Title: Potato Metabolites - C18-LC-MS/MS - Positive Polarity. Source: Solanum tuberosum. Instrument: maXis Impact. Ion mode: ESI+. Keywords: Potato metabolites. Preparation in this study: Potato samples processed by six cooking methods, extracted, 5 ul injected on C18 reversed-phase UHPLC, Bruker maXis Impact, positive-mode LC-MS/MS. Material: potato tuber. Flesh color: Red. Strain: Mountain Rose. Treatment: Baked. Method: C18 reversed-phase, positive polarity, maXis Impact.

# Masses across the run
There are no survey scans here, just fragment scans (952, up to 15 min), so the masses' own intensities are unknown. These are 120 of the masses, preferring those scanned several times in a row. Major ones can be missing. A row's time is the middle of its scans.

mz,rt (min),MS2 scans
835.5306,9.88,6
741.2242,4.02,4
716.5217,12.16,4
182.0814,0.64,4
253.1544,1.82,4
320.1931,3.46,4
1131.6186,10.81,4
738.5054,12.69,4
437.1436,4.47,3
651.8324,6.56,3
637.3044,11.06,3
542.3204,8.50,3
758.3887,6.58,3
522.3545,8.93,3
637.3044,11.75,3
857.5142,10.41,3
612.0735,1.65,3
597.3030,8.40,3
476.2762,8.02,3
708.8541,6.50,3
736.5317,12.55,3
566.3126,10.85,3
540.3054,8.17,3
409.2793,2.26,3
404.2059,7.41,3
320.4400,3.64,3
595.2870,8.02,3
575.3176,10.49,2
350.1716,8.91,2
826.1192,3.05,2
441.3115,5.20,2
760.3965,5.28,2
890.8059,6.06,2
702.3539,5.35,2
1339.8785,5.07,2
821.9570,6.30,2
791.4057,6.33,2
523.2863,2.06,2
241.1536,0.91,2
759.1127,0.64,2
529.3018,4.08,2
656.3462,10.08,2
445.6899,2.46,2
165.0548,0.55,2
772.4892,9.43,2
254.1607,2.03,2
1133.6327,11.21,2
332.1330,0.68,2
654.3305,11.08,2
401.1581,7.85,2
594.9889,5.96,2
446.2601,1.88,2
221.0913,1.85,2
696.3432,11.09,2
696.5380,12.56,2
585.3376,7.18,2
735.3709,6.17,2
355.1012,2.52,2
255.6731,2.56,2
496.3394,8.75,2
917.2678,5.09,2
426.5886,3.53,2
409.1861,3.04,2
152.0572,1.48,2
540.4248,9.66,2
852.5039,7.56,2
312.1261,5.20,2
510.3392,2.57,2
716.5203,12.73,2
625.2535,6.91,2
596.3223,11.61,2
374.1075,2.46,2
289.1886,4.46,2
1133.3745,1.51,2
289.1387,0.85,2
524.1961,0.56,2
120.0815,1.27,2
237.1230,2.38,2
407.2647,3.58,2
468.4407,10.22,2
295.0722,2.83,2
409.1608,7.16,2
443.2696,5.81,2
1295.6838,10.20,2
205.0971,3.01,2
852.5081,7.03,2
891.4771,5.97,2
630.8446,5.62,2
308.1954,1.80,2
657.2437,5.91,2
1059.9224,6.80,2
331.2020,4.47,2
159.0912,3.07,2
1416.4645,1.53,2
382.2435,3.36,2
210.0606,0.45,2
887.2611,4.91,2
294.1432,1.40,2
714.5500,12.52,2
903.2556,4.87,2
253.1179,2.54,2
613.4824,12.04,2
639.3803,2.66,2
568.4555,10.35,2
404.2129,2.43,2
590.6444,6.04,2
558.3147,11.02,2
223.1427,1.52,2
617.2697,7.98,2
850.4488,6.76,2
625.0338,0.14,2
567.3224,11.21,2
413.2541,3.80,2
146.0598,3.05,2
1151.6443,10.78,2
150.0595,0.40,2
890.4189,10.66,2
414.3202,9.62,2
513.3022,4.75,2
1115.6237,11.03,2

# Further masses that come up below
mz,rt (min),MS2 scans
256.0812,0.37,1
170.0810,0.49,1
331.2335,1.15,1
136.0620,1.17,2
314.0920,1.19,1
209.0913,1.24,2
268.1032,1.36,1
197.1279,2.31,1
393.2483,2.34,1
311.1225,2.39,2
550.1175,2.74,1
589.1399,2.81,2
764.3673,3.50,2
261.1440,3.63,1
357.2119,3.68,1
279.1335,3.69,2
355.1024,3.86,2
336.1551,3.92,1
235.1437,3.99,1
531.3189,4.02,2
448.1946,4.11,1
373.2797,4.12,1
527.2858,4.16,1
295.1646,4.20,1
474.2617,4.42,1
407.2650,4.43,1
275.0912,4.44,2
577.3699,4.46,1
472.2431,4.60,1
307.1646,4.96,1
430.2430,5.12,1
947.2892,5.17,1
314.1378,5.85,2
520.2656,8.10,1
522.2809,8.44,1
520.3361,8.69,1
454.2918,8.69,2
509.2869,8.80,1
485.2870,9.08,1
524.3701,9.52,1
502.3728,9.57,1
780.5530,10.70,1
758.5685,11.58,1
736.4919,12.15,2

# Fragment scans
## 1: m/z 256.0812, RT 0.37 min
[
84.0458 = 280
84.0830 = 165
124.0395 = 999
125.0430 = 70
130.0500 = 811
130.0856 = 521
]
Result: Likely ribosylnicotinic acid, O=C([O-])c1ccc[n+](C2OC(CO)C(O)C2O)c1 (C11H13NO6, [M+H]+). (p = 0.71).
Structure candidates for C11H13NO6 [M+H]+, most likely first:
- ribosylnicotinic acid, O=C([O-])c1ccc[n+](C2OC(CO)C(O)C2O)c1, p=0.71
- something else, p=0.29
Assigned peaks:
- 84.0458 C4H6NO+
- 124.0395 C6H6NO2+
- 130.0500 C5H8NO3+

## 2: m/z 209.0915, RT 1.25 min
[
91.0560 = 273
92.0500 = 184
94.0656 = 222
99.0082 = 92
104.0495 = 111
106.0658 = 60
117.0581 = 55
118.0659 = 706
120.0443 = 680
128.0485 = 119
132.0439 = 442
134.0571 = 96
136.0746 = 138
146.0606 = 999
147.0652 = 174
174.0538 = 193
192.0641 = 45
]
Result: Kynurenine, C10H12N2O3, [M+H]+, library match (level 2). SMILES Nc1ccccc1C(=O)CC(N)C(=O)O.
Assigned peaks:
- 91.0560 C7H7+
- 92.0500 C6H6N+
- 94.0656 C6H8N+
- 99.0082 C4H3O3+
- 104.0495 C7H6N+
- 118.0659 C8H8N+ (loss of C2H5NO3)
- 120.0443 C7H6NO+ (loss of C3H7NO2)
- 128.0485 C9H6N+
- 132.0439 C8H6NO+ (loss of C2H7NO2)
- 136.0746 C8H10NO+ (loss of C2H3NO2)
- 146.0606 C9H8NO+ (loss of CH5NO2)
- 174.0538 C10H8NO2+ (loss of H2O + NH3)

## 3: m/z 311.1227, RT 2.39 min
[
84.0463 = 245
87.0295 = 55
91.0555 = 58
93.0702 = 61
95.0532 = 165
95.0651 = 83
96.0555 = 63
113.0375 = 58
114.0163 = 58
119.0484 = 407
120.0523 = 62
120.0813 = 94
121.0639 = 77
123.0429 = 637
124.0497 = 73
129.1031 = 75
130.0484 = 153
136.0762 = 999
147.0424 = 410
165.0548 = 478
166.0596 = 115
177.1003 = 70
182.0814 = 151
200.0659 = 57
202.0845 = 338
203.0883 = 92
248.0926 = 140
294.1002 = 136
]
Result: Level 3: C14H18N2O6 | [M+H]+ | Glutamyltyrosine or isomer | NC(CCC(O)=NC(Cc1ccc(O)cc1)C(=O)O)C(=O)O.
Assigned peaks:
- 91.0555 C7H7+
- 119.0484 C8H7O+
- 123.0429 C7H7O2+
- 130.0484 C5H8NO3+
- 136.0762 C8H10NO+
- 147.0424 C9H7O2+
- 165.0548 C9H9O3+
- 182.0814 C9H12NO3+
- 202.0845 C12H12NO2+
- 248.0926 C13H14NO4+ (loss of CH5NO2)

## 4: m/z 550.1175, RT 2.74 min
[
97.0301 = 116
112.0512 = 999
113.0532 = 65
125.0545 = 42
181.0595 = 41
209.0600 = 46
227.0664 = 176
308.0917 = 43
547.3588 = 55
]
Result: [M+H]+ of C18H24N5O13P; a weak lead is Nc1ccn(C2OC(COP(=O)(O)OC3C(O)C(CO)OC3n3ccc(=O)[nH]c3=O)C(O)C2O)c(=O)n1 or something close to it. (p = 0.51). Likely class: Pyrimidine nucleotides.
Assigned peaks:
- 97.0301 C5H5O2+
- 125.0545 C2H9N2O4+

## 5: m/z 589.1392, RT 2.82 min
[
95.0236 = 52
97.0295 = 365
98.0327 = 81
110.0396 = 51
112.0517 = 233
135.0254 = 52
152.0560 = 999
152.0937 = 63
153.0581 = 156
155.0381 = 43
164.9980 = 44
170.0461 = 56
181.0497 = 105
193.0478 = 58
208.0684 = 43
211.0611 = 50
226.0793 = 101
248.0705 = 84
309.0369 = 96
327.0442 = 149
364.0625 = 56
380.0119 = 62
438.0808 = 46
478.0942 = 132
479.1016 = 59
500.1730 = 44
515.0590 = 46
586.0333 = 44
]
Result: [M+H]+ of C19H25N8O12P; a weak lead is Nc1ccn(C2OC(COP(=O)(O)OC3C(CO)OC(n4cnc5c(=O)[nH]c(N)nc54)C3O)C(O)C2O)c(=O)n1 or something close to it. (p = 0.52).
Structure candidates for C19H25N8O12P [M+H]+, most likely first:
- Nc1ccn(C2OC(COP(=O)(O)OC3C(CO)OC(n4cnc5c(=O)[nH]c(N)nc54)C3O)C(O)C2O)c(=O)n1, p=0.14
- N=c1ccn(C2OC(CO)C(O)C2OP(=O)(O)OCC2OC(n3cnc4c(O)nc(=N)[nH]c43)C(O)C2O)c(O)n1, p=0.12
- Nc1ccn(C2OC(CO)C(OP(=O)(O)OCC3OC(n4cnc5c(=O)[nH]c(N)nc54)C(O)C3O)C2O)c(=O)n1, p=0.06
- something else, p=0.68
Assigned peaks:
- 95.0236 C4H3N2O+
- 97.0295 C5H5O2+
- 515.0590 C16H16N6O12P+ (loss of C3H10N2)

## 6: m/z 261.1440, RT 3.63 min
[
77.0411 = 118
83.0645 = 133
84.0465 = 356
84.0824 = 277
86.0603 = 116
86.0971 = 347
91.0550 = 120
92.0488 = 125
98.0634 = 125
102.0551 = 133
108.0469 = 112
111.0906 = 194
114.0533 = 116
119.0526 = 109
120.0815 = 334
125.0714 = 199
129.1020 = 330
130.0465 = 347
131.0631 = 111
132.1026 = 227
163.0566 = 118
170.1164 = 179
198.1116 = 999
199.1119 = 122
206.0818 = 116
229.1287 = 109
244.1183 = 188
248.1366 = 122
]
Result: [M+H]+ of C11H20N2O5; a weak lead is gamma-Glutamylleucine, CC(C)CC(NC(=O)CCC(N)C(=O)O)C(=O)O or something close to it. (p = 0.64). Likely class: Carboxylic acids and derivatives.
Structure candidates for C11H20N2O5 [M+H]+, most likely first:
- gamma-Glutamylleucine, CC(C)CC(NC(=O)CCC(N)C(=O)O)C(=O)O, p=0.23
- gamma-Glu-Ile, CCC(C)C(NC(=O)CCC(N)C(=O)O)C(=O)O, p=0.22
- 2-[[(4S)-4-amino-4-carboxybutanoyl]amino]hexanoic acid, CCCCC(NC(=O)CCC(N)C(=O)O)C(=O)O, p=0.04
- Glu-Leu, CC(C)CC(NC(=O)C(N)CCC(=O)O)C(=O)O, p=0.03
- something else, p=0.48
Assigned peaks:
- 84.0824 C5H10N+
- 86.0603 C4H8NO+
- 86.0971 C5H12N+
- 91.0550 C7H7+
- 92.0488 C6H6N+
- 102.0551 C4H8NO2+
- 111.0906 C6H11N2+
- 114.0533 C5H8NO2+
- 120.0815 C8H10N+
- 125.0714 C6H9N2O+
- 132.1026 C6H14NO2+
- 170.1164 C9H16NO2+ (loss of C2H5NO3)
- 198.1116 C10H16NO3+ (loss of CH5NO2)
- 244.1183 C11H18NO5+ (loss of NH3)

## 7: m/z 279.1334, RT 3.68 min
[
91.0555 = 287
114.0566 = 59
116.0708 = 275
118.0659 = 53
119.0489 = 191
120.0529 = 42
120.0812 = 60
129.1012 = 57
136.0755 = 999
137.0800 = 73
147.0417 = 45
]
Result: Formula C14H18N2O4, ion [M+H]+. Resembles tyrosyl-proline (NC(Cc1ccc(O)cc1)C(=O)N1CCCC1C(=O)O) but not peak for peak; possibly an isomer.
Assigned peaks:
- 91.0555 C7H7+
- 114.0566 C5H8NO2+
- 116.0708 C5H10NO2+
- 118.0659 C8H8N+
- 119.0489 C8H7O+
- 136.0755 C8H10NO+
- 147.0417 C4H7N2O4+

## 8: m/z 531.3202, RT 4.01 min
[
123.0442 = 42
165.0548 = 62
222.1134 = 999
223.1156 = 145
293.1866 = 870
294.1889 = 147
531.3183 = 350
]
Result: Likely Kukoamine A, O=C(CCc1ccc(O)c(O)c1)NCCCNCCCCNCCCNC(=O)CCc1ccc(O)c(O)c1 (C28H42N4O6, [M+H]+). (p = 0.80). Likely class: Phenols.
Structure candidates for C28H42N4O6 [M+H]+, most likely first:
- Kukoamine A, O=C(CCc1ccc(O)c(O)c1)NCCCNCCCCNCCCNC(=O)CCc1ccc(O)c(O)c1, p=0.80
- Kukoamine B, NCCCN(CCCCNCCCNC(=O)CCc1ccc(O)c(O)c1)C(=O)CCc1ccc(O)c(O)c1, p=0.14
- something else, p=0.06
Assigned peaks:
- 123.0442 C7H7O2+
- 165.0548 C9H9O3+
- 222.1134 C12H16NO3+
- 293.1866 C16H25N2O3+
- 531.3183 C28H43N4O6+ precursor

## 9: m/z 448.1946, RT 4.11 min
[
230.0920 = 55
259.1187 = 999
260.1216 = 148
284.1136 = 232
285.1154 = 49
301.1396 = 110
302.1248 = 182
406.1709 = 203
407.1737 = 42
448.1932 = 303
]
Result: [M+H]+ of C19H25N7O6; best candidate, uncertain: NC1=NC2NCC(CNc3ccc(C(=O)NC(CCC(=O)O)C(=O)O)cc3)NC2C(=O)N1. (p = 0.59). Likely class: Carboxylic acids and derivatives.
Structure candidates for C19H25N7O6 [M+H]+, most likely first:
- NC1=NC2NCC(CNc3ccc(C(=O)NC(CCC(=O)O)C(=O)O)cc3)NC2C(=O)N1, p=0.59
- something else, p=0.41
Assigned peaks:
- 230.0920 C12H12N3O2+
- 302.1248 C14H16N5O3+
- 406.1709 C18H24N5O6+ (loss of CH2N2)
- 448.1932 C19H26N7O6+ precursor

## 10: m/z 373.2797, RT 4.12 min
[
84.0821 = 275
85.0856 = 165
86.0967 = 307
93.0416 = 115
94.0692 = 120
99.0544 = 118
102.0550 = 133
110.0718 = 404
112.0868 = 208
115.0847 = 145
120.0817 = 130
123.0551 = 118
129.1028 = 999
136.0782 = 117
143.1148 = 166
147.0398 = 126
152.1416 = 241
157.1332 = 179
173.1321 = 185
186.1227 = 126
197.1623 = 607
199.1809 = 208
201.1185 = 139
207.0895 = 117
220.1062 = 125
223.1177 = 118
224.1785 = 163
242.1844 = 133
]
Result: [M+H]+ of C18H36N4O4; a weak lead is Leu-Lys-Leu, CC(C)CC(N)C(=O)NC(CCCCN)C(=O)NC(CC(C)C)C(=O)O or something close to it. A better scan would help confirm this. (p = 0.51).
Assigned peaks:
- 84.0821 C5H10N+
- 86.0967 C5H12N+
- 99.0544 C4H7N2O+
- 102.0550 C4H8NO2+
- 110.0718 C5H8N3+
- 112.0868 C5H10N3+
- 120.0817 C8H10N+
- 123.0551 C6H7N2O+
- 147.0398 C4H7N2O4+
- 157.1332 C8H17N2O+
- 173.1321 C13H17+
- 186.1227 C8H16N3O2+
- 199.1809 C11H23N2O+
- 242.1844 C12H24N3O2+

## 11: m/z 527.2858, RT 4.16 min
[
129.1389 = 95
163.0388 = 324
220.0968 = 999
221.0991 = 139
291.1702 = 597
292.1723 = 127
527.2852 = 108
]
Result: [M+H]+ of C28H38N4O6; best candidate, uncertain: O=C(C=Cc1ccc(O)c(O)c1)NCCCNCCCCNCCCNC(=O)C=Cc1ccc(O)c(O)c1. (p = 0.64). Likely class: Cinnamic acids and derivatives.
Structure candidates for C28H38N4O6 [M+H]+, most likely first:
- O=C(C=Cc1ccc(O)c(O)c1)NCCCNCCCCNCCCNC(=O)C=Cc1ccc(O)c(O)c1, p=0.64
- NCCCNCCCCN(CCCNC(=O)C=Cc1ccc(O)c(O)c1)C(=O)C=Cc1ccc(O)c(O)c1, p=0.04
- NCCCN(CCCCN(CCCN)C(=O)C=Cc1ccc(O)c(O)c1)C(=O)C=Cc1ccc(O)c(O)c1, p=0.04
- something else, p=0.28
Assigned peaks:
- 129.1389 C7H17N2+
- 163.0388 C9H7O3+
- 220.0968 C12H14NO3+
- 291.1702 C16H23N2O3+
- 527.2852 C28H39N4O6+ precursor

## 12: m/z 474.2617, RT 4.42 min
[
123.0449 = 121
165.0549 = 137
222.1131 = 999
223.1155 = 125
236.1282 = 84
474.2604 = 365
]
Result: Likely Di-dihydrocaffeoyl spermidine, O=C(CCc1ccc(O)c(O)c1)NCCCCNCCCNC(=O)CCc1ccc(O)c(O)c1 (C25H35N3O6, [M+H]+). (p = 0.81). Likely class: Phenols.
Structure candidates for C25H35N3O6 [M+H]+, most likely first:
- Di-dihydrocaffeoyl spermidine, O=C(CCc1ccc(O)c(O)c1)NCCCCNCCCNC(=O)CCc1ccc(O)c(O)c1, p=0.81
- NCCCCN(CCCNC(=O)CCc1ccc(O)c(O)c1)C(=O)CCc1ccc(O)c(O)c1, p=0.06
- NCCCNCCCCN(C(=O)CCc1ccc(O)c(O)c1)C(=O)CCc1ccc(O)c(O)c1, p=0.03
- NCCCN(CCCCNC(=O)CCc1ccc(O)c(O)c1)C(=O)CCc1ccc(O)c(O)c1, p=0.03
- something else, p=0.07
Assigned peaks:
- 123.0449 C7H7O2+
- 165.0549 C9H9O3+
- 222.1131 C12H16NO3+
- 236.1282 C13H18NO3+
- 474.2604 C25H36N3O6+ precursor

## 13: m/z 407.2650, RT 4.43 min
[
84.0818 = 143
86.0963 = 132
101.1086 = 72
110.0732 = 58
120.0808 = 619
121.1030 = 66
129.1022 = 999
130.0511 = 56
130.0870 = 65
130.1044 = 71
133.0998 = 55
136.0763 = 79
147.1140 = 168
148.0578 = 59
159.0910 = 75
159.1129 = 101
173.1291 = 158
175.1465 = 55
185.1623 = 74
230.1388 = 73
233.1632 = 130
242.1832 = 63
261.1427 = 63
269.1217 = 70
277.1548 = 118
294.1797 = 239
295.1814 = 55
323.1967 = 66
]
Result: [M+H]+ of C21H34N4O4; a weak lead is isoleucylphenylalanyllysine, CCC(C)C(N)C(=O)NC(Cc1ccccc1)C(=O)NC(CCCCN)C(=O)O or something close to it. (p = 0.52). Likely class: Polypeptides.
Assigned peaks:
- 84.0818 C5H10N+
- 86.0963 C5H12N+
- 101.1086 C5H13N2+
- 120.0808 C8H10N+
- 130.0511 C5H8NO3+
- 130.0870 C6H12NO2+
- 133.0998 C10H13+
- 136.0763 C8H10NO+
- 147.1140 C6H15N2O2+
- 159.0910 C10H11N2+
- 159.1129 C7H15N2O2+
- 173.1291 C8H17N2O2+
- 175.1465 C13H19+
- 230.1388 C11H20NO4+
- 269.1217 C11H17N4O4+
- 277.1548 C15H21N2O3+
- 294.1797 C15H24N3O3+
- 323.1967 C17H27N2O4+ (loss of C4H8N2)

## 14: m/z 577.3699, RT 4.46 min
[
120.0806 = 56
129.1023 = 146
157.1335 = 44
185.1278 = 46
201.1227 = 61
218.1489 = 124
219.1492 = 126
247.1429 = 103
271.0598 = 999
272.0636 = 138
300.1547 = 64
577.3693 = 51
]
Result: [M+H]+ of C29H48N6O6; a weak lead is CC(C)CC(NC(=O)C(N)CCCCN)C(=O)NC(C(=O)NC(Cc1ccccc1)C(=O)NC(C)C(=O)O)C(C)C or something close to it. A better scan would help confirm this. (p = 0.51).
Assigned peaks:
- 120.0806 C8H10N+
- 157.1335 C8H17N2O+
- 185.1278 C9H17N2O2+
- 201.1227 C9H17N2O3+
- 218.1489 C9H20N3O3+
- 219.1492 C13H19N2O+
- 247.1429 C14H19N2O2+
- 300.1547 C13H22N3O5+
- 577.3693 C29H49N6O6+ precursor

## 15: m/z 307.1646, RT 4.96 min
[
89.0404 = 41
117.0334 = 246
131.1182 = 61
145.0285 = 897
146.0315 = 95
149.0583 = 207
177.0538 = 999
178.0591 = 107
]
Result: C16H22N2O4, seen as [M+H]+. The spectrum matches N-(4-acetamidobutyl)-3-(4-hydroxy-3-methoxyphenyl)prop-2-enamide, COc1cc(C=CC(=O)NCCCCNC(C)=O)ccc1O (MSI level 2). (Phenylpropanoids and polyketides > Cinnamic acids and derivatives).
Assigned peaks:
- 117.0334 C8H5O+
- 131.1182 C6H15N2O+
- 145.0285 C9H5O2+
- 149.0583 C9H9O2+
- 177.0538 C10H9O3+ feruloyl acylium

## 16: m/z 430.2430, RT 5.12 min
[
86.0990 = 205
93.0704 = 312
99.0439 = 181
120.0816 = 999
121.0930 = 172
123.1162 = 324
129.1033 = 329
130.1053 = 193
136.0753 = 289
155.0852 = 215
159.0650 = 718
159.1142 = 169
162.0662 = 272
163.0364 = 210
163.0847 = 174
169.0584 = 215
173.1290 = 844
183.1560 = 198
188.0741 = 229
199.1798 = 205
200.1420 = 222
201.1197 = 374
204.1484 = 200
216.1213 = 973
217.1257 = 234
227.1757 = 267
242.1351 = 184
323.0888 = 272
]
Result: Likely COC(=O)CCC(=O)OCCN1C(C)(C)CC(OC(=O)CCC(=O)OC)CC1(C)C (C21H35NO8, [M+H]+). A better scan would help confirm this. (p = 0.73).
Structure candidates for C21H35NO8 [M+H]+, most likely first:
- COC(=O)CCC(=O)OCCN1C(C)(C)CC(OC(=O)CCC(=O)OC)CC1(C)C, p=0.73
- something else, p=0.27
Assigned peaks:
- 93.0704 C7H9+
- 99.0439 C5H7O2+
- 120.0816 C8H10N+
- 123.1162 C9H15+
- 136.0753 C8H10NO+
- 155.0852 C12H11+
- 159.0650 C7H11O4+
- 200.1420 C14H18N+
- 216.1213 C10H18NO4+

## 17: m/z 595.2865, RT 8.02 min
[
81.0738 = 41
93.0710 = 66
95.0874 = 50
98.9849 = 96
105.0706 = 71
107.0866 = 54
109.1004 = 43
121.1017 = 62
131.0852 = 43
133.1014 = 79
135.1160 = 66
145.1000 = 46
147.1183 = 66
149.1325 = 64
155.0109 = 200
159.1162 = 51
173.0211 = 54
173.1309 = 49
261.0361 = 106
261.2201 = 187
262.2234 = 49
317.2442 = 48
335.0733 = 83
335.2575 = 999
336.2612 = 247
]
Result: Likely the lipid LPI 18:3 (C27H47O12P, [M+H]+). (p = 0.77).
Assigned peaks:
- 93.0710 C7H9+
- 98.9849 H4O4P+
- 105.0706 C8H9+
- 107.0866 C8H11+
- 109.1004 C8H13+
- 121.1017 C9H13+
- 131.0852 C10H11+
- 133.1014 C10H13+
- 135.1160 C10H15+
- 145.1000 C11H13+
- 147.1183 C11H15+
- 149.1325 C11H17+
- 155.0109 C3H8O5P+
- 159.1162 C12H15+
- 173.0211 C3H10O6P+
- 173.1309 C13H17+
- 261.2201 C18H29O+
- 317.2442 C21H33O2+
- 335.0733 C9H20O11P+
- 335.2575 C21H35O3+

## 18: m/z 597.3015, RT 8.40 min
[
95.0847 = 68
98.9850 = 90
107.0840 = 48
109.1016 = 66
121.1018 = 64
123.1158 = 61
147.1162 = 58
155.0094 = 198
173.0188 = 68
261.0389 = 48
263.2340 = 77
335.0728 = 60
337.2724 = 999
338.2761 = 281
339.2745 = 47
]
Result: Tentatively the lipid LPI 18:2 (C27H49O12P, [M+H]+). (p = 0.66).
Assigned peaks:
- 95.0847 C7H11+
- 98.9850 H4O4P+
- 107.0840 C8H11+
- 109.1016 C8H13+
- 121.1018 C9H13+
- 123.1158 C9H15+
- 147.1162 C11H15+
- 155.0094 C3H8O5P+
- 335.0728 C9H20O11P+
- 337.2724 C21H37O3+

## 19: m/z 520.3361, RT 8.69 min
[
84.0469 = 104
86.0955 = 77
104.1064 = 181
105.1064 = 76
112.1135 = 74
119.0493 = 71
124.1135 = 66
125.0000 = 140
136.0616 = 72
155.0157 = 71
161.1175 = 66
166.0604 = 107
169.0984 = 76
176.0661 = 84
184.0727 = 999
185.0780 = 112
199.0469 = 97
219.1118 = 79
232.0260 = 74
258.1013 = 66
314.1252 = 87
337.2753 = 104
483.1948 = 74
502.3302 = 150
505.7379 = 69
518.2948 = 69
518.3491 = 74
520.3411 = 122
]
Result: [M+H]+ of LPC 18:2, C26H50NO7P (rule-based lipid annotation).
Assigned peaks:
- 86.0955 C5H12N+
- 104.1064 C5H14NO+
- 112.1135 C7H14N+
- 119.0493 C8H7O+
- 124.1135 C8H14N+
- 125.0000 C2H6O4P+
- 136.0616 C4H10NO4+
- 161.1175 C8H17O3+
- 169.0984 C6H18O3P+
- 184.0727 C5H15NO4P+
- 337.2753 C21H37O3+
- 502.3302 C26H49NO6P+ (loss of H2O)
- 520.3411 C26H51NO7P+ precursor

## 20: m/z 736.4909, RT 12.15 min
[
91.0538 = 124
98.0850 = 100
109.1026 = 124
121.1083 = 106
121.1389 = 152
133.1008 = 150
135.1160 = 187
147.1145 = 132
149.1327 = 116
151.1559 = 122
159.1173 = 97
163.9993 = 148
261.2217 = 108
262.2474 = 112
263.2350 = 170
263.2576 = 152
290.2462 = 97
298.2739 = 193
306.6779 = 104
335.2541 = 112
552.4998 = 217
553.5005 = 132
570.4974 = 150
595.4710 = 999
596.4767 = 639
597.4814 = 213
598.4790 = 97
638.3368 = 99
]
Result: phosphatidylethanolamine; PE 36:6; C41H70NO8P; [M+H]+. Sum composition; the individual chains are not resolved.
Assigned peaks:
- 91.0538 C7H7+
- 109.1026 C8H13+
- 133.1008 C10H13+
- 135.1160 C10H15+
- 149.1327 C11H17+
- 159.1173 C12H15+
- 261.2217 C18H29O+
- 263.2350 C18H31O+
- 290.2462 C19H32NO+
- 298.2739 C18H36NO2+
- 552.4998 C34H66NO4+
- 553.5005 C38H65O2+
- 595.4710 C39H63O4+
- 596.4767 C35H67NO4P+

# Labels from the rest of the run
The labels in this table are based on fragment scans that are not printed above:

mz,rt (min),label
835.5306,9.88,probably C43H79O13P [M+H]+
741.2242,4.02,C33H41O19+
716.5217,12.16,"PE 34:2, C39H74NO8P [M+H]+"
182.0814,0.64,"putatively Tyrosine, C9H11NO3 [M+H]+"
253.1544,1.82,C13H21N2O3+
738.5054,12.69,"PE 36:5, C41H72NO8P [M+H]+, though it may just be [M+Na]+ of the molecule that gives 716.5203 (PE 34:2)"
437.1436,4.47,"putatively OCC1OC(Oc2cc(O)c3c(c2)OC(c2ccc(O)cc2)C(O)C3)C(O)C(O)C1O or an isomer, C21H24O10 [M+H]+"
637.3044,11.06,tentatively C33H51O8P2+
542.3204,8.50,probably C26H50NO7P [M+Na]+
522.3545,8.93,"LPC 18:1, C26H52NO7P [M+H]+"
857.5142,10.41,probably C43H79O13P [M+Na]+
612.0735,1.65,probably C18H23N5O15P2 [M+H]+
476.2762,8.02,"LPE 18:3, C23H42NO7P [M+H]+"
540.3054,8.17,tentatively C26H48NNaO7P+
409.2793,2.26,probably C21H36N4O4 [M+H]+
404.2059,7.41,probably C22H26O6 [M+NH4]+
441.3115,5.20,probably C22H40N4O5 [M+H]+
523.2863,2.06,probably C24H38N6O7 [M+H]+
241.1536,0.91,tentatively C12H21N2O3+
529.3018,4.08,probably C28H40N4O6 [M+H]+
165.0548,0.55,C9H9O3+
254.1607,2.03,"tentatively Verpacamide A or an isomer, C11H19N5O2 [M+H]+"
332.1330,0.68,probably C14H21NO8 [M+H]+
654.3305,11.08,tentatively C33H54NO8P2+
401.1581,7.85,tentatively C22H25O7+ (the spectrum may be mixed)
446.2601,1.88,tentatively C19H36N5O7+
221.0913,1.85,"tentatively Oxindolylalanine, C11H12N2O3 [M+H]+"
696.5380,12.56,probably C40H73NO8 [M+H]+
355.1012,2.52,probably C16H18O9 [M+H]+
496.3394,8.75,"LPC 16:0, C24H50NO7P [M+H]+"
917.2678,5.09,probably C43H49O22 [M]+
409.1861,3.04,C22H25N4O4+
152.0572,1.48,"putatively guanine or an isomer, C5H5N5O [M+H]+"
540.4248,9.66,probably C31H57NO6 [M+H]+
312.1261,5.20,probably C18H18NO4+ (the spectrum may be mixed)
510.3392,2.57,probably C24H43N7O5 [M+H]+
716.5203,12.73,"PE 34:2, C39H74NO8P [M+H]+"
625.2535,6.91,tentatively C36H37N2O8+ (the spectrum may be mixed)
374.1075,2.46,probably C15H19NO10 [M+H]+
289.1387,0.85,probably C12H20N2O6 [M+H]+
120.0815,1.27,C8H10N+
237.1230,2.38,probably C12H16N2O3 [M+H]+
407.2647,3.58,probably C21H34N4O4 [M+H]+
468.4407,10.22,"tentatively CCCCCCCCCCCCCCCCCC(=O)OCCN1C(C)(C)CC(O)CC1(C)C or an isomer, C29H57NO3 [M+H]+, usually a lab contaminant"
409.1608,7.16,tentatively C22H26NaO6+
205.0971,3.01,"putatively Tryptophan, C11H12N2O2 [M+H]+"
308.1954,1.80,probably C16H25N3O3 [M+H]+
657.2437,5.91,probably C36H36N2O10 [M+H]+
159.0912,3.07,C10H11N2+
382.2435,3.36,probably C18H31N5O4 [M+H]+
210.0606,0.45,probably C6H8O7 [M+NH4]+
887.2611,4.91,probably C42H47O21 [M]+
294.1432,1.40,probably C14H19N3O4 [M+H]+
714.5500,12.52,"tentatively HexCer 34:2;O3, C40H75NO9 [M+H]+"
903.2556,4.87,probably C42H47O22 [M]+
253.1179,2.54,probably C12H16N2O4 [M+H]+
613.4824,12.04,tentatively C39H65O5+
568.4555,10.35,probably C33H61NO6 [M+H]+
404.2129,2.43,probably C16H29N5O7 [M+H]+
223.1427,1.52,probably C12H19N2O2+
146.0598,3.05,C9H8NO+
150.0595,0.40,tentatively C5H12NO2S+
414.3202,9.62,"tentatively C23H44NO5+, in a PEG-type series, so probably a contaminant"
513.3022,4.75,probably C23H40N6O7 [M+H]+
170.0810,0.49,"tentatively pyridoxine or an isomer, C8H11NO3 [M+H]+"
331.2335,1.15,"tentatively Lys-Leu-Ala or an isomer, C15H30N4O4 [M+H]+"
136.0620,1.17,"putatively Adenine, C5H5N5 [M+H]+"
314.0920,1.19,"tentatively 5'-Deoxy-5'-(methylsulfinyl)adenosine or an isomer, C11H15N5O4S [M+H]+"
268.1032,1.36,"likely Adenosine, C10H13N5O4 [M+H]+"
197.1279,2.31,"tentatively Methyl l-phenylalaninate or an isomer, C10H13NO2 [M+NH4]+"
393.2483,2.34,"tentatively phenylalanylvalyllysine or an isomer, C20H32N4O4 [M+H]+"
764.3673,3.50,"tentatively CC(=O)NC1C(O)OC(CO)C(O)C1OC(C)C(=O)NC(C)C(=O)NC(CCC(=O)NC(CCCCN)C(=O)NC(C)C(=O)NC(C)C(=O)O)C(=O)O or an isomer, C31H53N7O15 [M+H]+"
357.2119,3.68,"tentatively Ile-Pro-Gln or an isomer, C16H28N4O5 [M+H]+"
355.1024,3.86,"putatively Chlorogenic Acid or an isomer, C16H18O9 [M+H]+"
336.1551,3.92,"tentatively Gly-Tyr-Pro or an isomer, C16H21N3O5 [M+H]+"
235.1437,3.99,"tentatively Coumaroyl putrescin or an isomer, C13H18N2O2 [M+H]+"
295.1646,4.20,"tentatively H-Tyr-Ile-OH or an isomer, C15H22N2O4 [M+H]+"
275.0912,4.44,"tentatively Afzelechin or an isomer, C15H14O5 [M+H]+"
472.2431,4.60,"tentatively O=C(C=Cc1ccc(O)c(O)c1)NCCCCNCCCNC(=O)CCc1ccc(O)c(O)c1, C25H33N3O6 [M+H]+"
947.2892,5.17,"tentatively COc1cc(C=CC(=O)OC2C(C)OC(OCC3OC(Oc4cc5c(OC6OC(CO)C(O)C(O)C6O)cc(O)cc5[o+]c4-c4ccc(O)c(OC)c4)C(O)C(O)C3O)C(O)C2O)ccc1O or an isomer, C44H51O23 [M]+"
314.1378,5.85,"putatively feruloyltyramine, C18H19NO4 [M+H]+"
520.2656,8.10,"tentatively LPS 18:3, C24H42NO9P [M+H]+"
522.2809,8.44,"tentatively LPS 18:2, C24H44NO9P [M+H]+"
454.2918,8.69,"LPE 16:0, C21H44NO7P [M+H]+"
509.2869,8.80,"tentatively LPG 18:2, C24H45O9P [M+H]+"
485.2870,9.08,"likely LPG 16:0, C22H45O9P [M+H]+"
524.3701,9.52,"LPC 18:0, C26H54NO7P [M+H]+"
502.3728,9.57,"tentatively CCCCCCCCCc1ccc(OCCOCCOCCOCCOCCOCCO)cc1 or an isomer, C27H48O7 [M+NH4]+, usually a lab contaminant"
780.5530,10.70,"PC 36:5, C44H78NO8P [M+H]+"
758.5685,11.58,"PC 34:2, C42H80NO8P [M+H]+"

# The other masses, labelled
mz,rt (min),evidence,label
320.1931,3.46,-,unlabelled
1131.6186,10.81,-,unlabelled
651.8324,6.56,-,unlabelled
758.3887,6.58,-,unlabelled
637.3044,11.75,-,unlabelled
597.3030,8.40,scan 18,"tentatively LPI 18:2, C27H49O12P [M+H]+"
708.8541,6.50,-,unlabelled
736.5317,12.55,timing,probably [M+Na]+ of the molecule that gives 714.5500 (tentatively HexCer 34:2;O3)
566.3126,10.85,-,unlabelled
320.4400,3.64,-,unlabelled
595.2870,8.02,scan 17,"likely LPI 18:3, C27H47O12P [M+H]+"
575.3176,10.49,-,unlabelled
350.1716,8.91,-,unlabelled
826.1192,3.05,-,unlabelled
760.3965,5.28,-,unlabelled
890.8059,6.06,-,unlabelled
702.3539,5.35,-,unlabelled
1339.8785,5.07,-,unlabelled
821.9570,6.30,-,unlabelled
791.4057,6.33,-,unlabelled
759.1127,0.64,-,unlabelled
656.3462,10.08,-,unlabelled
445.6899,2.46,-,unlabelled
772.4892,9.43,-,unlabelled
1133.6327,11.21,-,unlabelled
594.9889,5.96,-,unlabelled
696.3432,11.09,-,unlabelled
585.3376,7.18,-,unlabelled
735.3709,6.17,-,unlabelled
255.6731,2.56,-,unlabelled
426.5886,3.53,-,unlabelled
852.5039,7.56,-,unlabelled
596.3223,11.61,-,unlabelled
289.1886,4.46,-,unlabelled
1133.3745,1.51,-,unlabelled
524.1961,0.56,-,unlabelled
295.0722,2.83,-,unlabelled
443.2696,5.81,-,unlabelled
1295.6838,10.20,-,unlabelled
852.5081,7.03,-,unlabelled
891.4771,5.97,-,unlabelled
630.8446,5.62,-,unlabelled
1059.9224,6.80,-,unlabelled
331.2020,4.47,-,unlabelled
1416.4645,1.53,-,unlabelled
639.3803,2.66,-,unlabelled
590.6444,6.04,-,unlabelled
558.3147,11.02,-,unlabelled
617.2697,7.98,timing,probably [M+Na]+ of the molecule that gives 595.2870 (likely LPI 18:3)
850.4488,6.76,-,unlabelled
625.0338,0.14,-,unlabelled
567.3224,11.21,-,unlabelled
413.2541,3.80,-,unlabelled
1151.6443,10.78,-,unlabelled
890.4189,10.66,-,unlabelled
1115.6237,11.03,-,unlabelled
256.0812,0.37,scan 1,"likely ribosylnicotinic acid, C11H13NO6 [M+H]+"
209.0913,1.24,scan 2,"putatively Kynurenine, C10H12N2O3 [M+H]+"
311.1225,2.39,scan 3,"tentatively Glutamyltyrosine or an isomer, C14H18N2O6 [M+H]+"
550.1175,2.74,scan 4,"tentatively Nc1ccn(C2OC(COP(=O)(O)OC3C(O)C(CO)OC3n3ccc(=O)[nH]c3=O)C(O)C2O)c(=O)n1 or an isomer, C18H24N5O13P [M+H]+"
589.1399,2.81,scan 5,"tentatively Nc1ccn(C2OC(COP(=O)(O)OC3C(CO)OC(n4cnc5c(=O)[nH]c(N)nc54)C3O)C(O)C2O)c(=O)n1 or an isomer, C19H25N8O12P [M+H]+"
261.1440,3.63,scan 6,"tentatively gamma-Glutamylleucine or an isomer, C11H20N2O5 [M+H]+"
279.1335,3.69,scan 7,"tentatively tyrosyl-proline or an isomer, C14H18N2O4 [M+H]+"
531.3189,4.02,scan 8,"likely Kukoamine A, C28H42N4O6 [M+H]+"
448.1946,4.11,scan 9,"tentatively NC1=NC2NCC(CNc3ccc(C(=O)NC(CCC(=O)O)C(=O)O)cc3)NC2C(=O)N1, C19H25N7O6 [M+H]+"
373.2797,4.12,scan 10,"tentatively Leu-Lys-Leu or an isomer, C18H36N4O4 [M+H]+"
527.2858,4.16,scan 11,"tentatively O=C(C=Cc1ccc(O)c(O)c1)NCCCNCCCCNCCCNC(=O)C=Cc1ccc(O)c(O)c1, C28H38N4O6 [M+H]+"
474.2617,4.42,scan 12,"likely Di-dihydrocaffeoyl spermidine, C25H35N3O6 [M+H]+"
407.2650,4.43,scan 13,"tentatively isoleucylphenylalanyllysine or an isomer, C21H34N4O4 [M+H]+"
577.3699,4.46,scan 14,"tentatively CC(C)CC(NC(=O)C(N)CCCCN)C(=O)NC(C(=O)NC(Cc1ccccc1)C(=O)NC(C)C(=O)O)C(C)C or an isomer, C29H48N6O6 [M+H]+"
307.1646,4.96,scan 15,"putatively N-(4-acetamidobutyl)-3-(4-hydroxy-3-methoxyphenyl)prop-2-enamide, C16H22N2O4 [M+H]+"
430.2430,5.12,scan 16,"likely COC(=O)CCC(=O)OCCN1C(C)(C)CC(OC(=O)CCC(=O)OC)CC1(C)C, C21H35NO8 [M+H]+, usually a lab contaminant"
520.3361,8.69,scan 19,"LPC 18:2, C26H50NO7P [M+H]+"
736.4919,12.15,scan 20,"PE 36:6, C41H70NO8P [M+H]+"

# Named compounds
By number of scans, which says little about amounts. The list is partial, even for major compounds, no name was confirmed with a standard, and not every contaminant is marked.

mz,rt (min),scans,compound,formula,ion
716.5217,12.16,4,PE 34:2,C39H74NO8P,[M+H]+
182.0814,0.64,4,putatively Tyrosine,C9H11NO3,[M+H]+
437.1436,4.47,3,putatively OCC1OC(Oc2cc(O)c3c(c2)OC(c2ccc(O)cc2)C(O)C3)C(O)C(O)C1O or an isomer,C21H24O10,[M+H]+
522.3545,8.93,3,LPC 18:1,C26H52NO7P,[M+H]+
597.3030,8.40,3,tentatively LPI 18:2,C27H49O12P,[M+H]+
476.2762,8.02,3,LPE 18:3,C23H42NO7P,[M+H]+
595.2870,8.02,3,likely LPI 18:3,C27H47O12P,[M+H]+
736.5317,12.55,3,tentatively HexCer 34:2;O3,C40H75NO9,probably [M+Na]+
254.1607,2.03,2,tentatively Verpacamide A or an isomer,C11H19N5O2,[M+H]+
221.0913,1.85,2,tentatively Oxindolylalanine,C11H12N2O3,[M+H]+
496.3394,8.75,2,LPC 16:0,C24H50NO7P,[M+H]+
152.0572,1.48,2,putatively guanine or an isomer,C5H5N5O,[M+H]+
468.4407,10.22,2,"tentatively CCCCCCCCCCCCCCCCCC(=O)OCCN1C(C)(C)CC(O)CC1(C)C or an isomer, usually a lab contaminant",C29H57NO3,[M+H]+
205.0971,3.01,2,putatively Tryptophan,C11H12N2O2,[M+H]+
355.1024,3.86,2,putatively Chlorogenic Acid or an isomer,C16H18O9,[M+H]+
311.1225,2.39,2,tentatively Glutamyltyrosine or an isomer,C14H18N2O6,[M+H]+
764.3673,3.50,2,tentatively CC(=O)NC1C(O)OC(CO)C(O)C1OC(C)C(=O)NC(C)C(=O)NC(CCC(=O)NC(CCCCN)C(=O)NC(C)C(=O)NC(C)C(=O)O)C(=O)O or an isomer,C31H53N7O15,[M+H]+
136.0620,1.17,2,putatively Adenine,C5H5N5,[M+H]+
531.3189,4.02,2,likely Kukoamine A,C28H42N4O6,[M+H]+
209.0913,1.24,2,putatively Kynurenine,C10H12N2O3,[M+H]+
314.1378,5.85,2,putatively feruloyltyramine,C18H19NO4,[M+H]+
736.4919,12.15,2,PE 36:6,C41H70NO8P,[M+H]+
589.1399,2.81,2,tentatively Nc1ccn(C2OC(COP(=O)(O)OC3C(CO)OC(n4cnc5c(=O)[nH]c(N)nc54)C3O)C(O)C2O)c(=O)n1 or an isomer,C19H25N8O12P,[M+H]+
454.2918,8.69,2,LPE 16:0,C21H44NO7P,[M+H]+
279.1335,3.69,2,tentatively tyrosyl-proline or an isomer,C14H18N2O4,[M+H]+
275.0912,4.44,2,tentatively Afzelechin or an isomer,C15H14O5,[M+H]+
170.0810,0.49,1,tentatively pyridoxine or an isomer,C8H11NO3,[M+H]+
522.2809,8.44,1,tentatively LPS 18:2,C24H44NO9P,[M+H]+
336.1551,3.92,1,tentatively Gly-Tyr-Pro or an isomer,C16H21N3O5,[M+H]+
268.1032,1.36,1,likely Adenosine,C10H13N5O4,[M+H]+
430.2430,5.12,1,"likely COC(=O)CCC(=O)OCCN1C(C)(C)CC(OC(=O)CCC(=O)OC)CC1(C)C, usually a lab contaminant",C21H35NO8,[M+H]+
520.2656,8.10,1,tentatively LPS 18:3,C24H42NO9P,[M+H]+
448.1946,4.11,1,tentatively NC1=NC2NCC(CNc3ccc(C(=O)NC(CCC(=O)O)C(=O)O)cc3)NC2C(=O)N1,C19H25N7O6,[M+H]+
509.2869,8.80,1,tentatively LPG 18:2,C24H45O9P,[M+H]+
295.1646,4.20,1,tentatively H-Tyr-Ile-OH or an isomer,C15H22N2O4,[M+H]+
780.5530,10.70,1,PC 36:5,C44H78NO8P,[M+H]+
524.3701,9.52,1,LPC 18:0,C26H54NO7P,[M+H]+
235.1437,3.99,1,tentatively Coumaroyl putrescin or an isomer,C13H18N2O2,[M+H]+
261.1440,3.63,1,tentatively gamma-Glutamylleucine or an isomer,C11H20N2O5,[M+H]+
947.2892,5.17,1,tentatively COc1cc(C=CC(=O)OC2C(C)OC(OCC3OC(Oc4cc5c(OC6OC(CO)C(O)C(O)C6O)cc(O)cc5[o+]c4-c4ccc(O)c(OC)c4)C(O)C(O)C3O)C(O)C2O)ccc1O or an isomer,C44H51O23,[M]+
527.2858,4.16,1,tentatively O=C(C=Cc1ccc(O)c(O)c1)NCCCNCCCCNCCCNC(=O)C=Cc1ccc(O)c(O)c1,C28H38N4O6,[M+H]+
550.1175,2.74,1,tentatively Nc1ccn(C2OC(COP(=O)(O)OC3C(O)C(CO)OC3n3ccc(=O)[nH]c3=O)C(O)C2O)c(=O)n1 or an isomer,C18H24N5O13P,[M+H]+
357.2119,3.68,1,tentatively Ile-Pro-Gln or an isomer,C16H28N4O5,[M+H]+
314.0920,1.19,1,tentatively 5'-Deoxy-5'-(methylsulfinyl)adenosine or an isomer,C11H15N5O4S,[M+H]+
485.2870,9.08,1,likely LPG 16:0,C22H45O9P,[M+H]+
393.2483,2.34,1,tentatively phenylalanylvalyllysine or an isomer,C20H32N4O4,[M+H]+
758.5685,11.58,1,PC 34:2,C42H80NO8P,[M+H]+
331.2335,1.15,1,tentatively Lys-Leu-Ala or an isomer,C15H30N4O4,[M+H]+
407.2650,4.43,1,tentatively isoleucylphenylalanyllysine or an isomer,C21H34N4O4,[M+H]+
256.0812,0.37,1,likely ribosylnicotinic acid,C11H13NO6,[M+H]+
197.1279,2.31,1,tentatively Methyl l-phenylalaninate or an isomer,C10H13NO2,[M+NH4]+
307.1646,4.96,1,putatively N-(4-acetamidobutyl)-3-(4-hydroxy-3-methoxyphenyl)prop-2-enamide,C16H22N2O4,[M+H]+
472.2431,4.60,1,tentatively O=C(C=Cc1ccc(O)c(O)c1)NCCCCNCCCNC(=O)CCc1ccc(O)c(O)c1,C25H33N3O6,[M+H]+
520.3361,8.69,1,LPC 18:2,C26H50NO7P,[M+H]+
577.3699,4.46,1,tentatively CC(C)CC(NC(=O)C(N)CCCCN)C(=O)NC(C(=O)NC(Cc1ccccc1)C(=O)NC(C)C(=O)O)C(C)C or an isomer,C29H48N6O6,[M+H]+
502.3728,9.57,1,"tentatively CCCCCCCCCc1ccc(OCCOCCOCCOCCOCCOCCO)cc1 or an isomer, usually a lab contaminant",C27H48O7,[M+NH4]+
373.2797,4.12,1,tentatively Leu-Lys-Leu or an isomer,C18H36N4O4,[M+H]+
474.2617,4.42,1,likely Di-dihydrocaffeoyl spermidine,C25H35N3O6,[M+H]+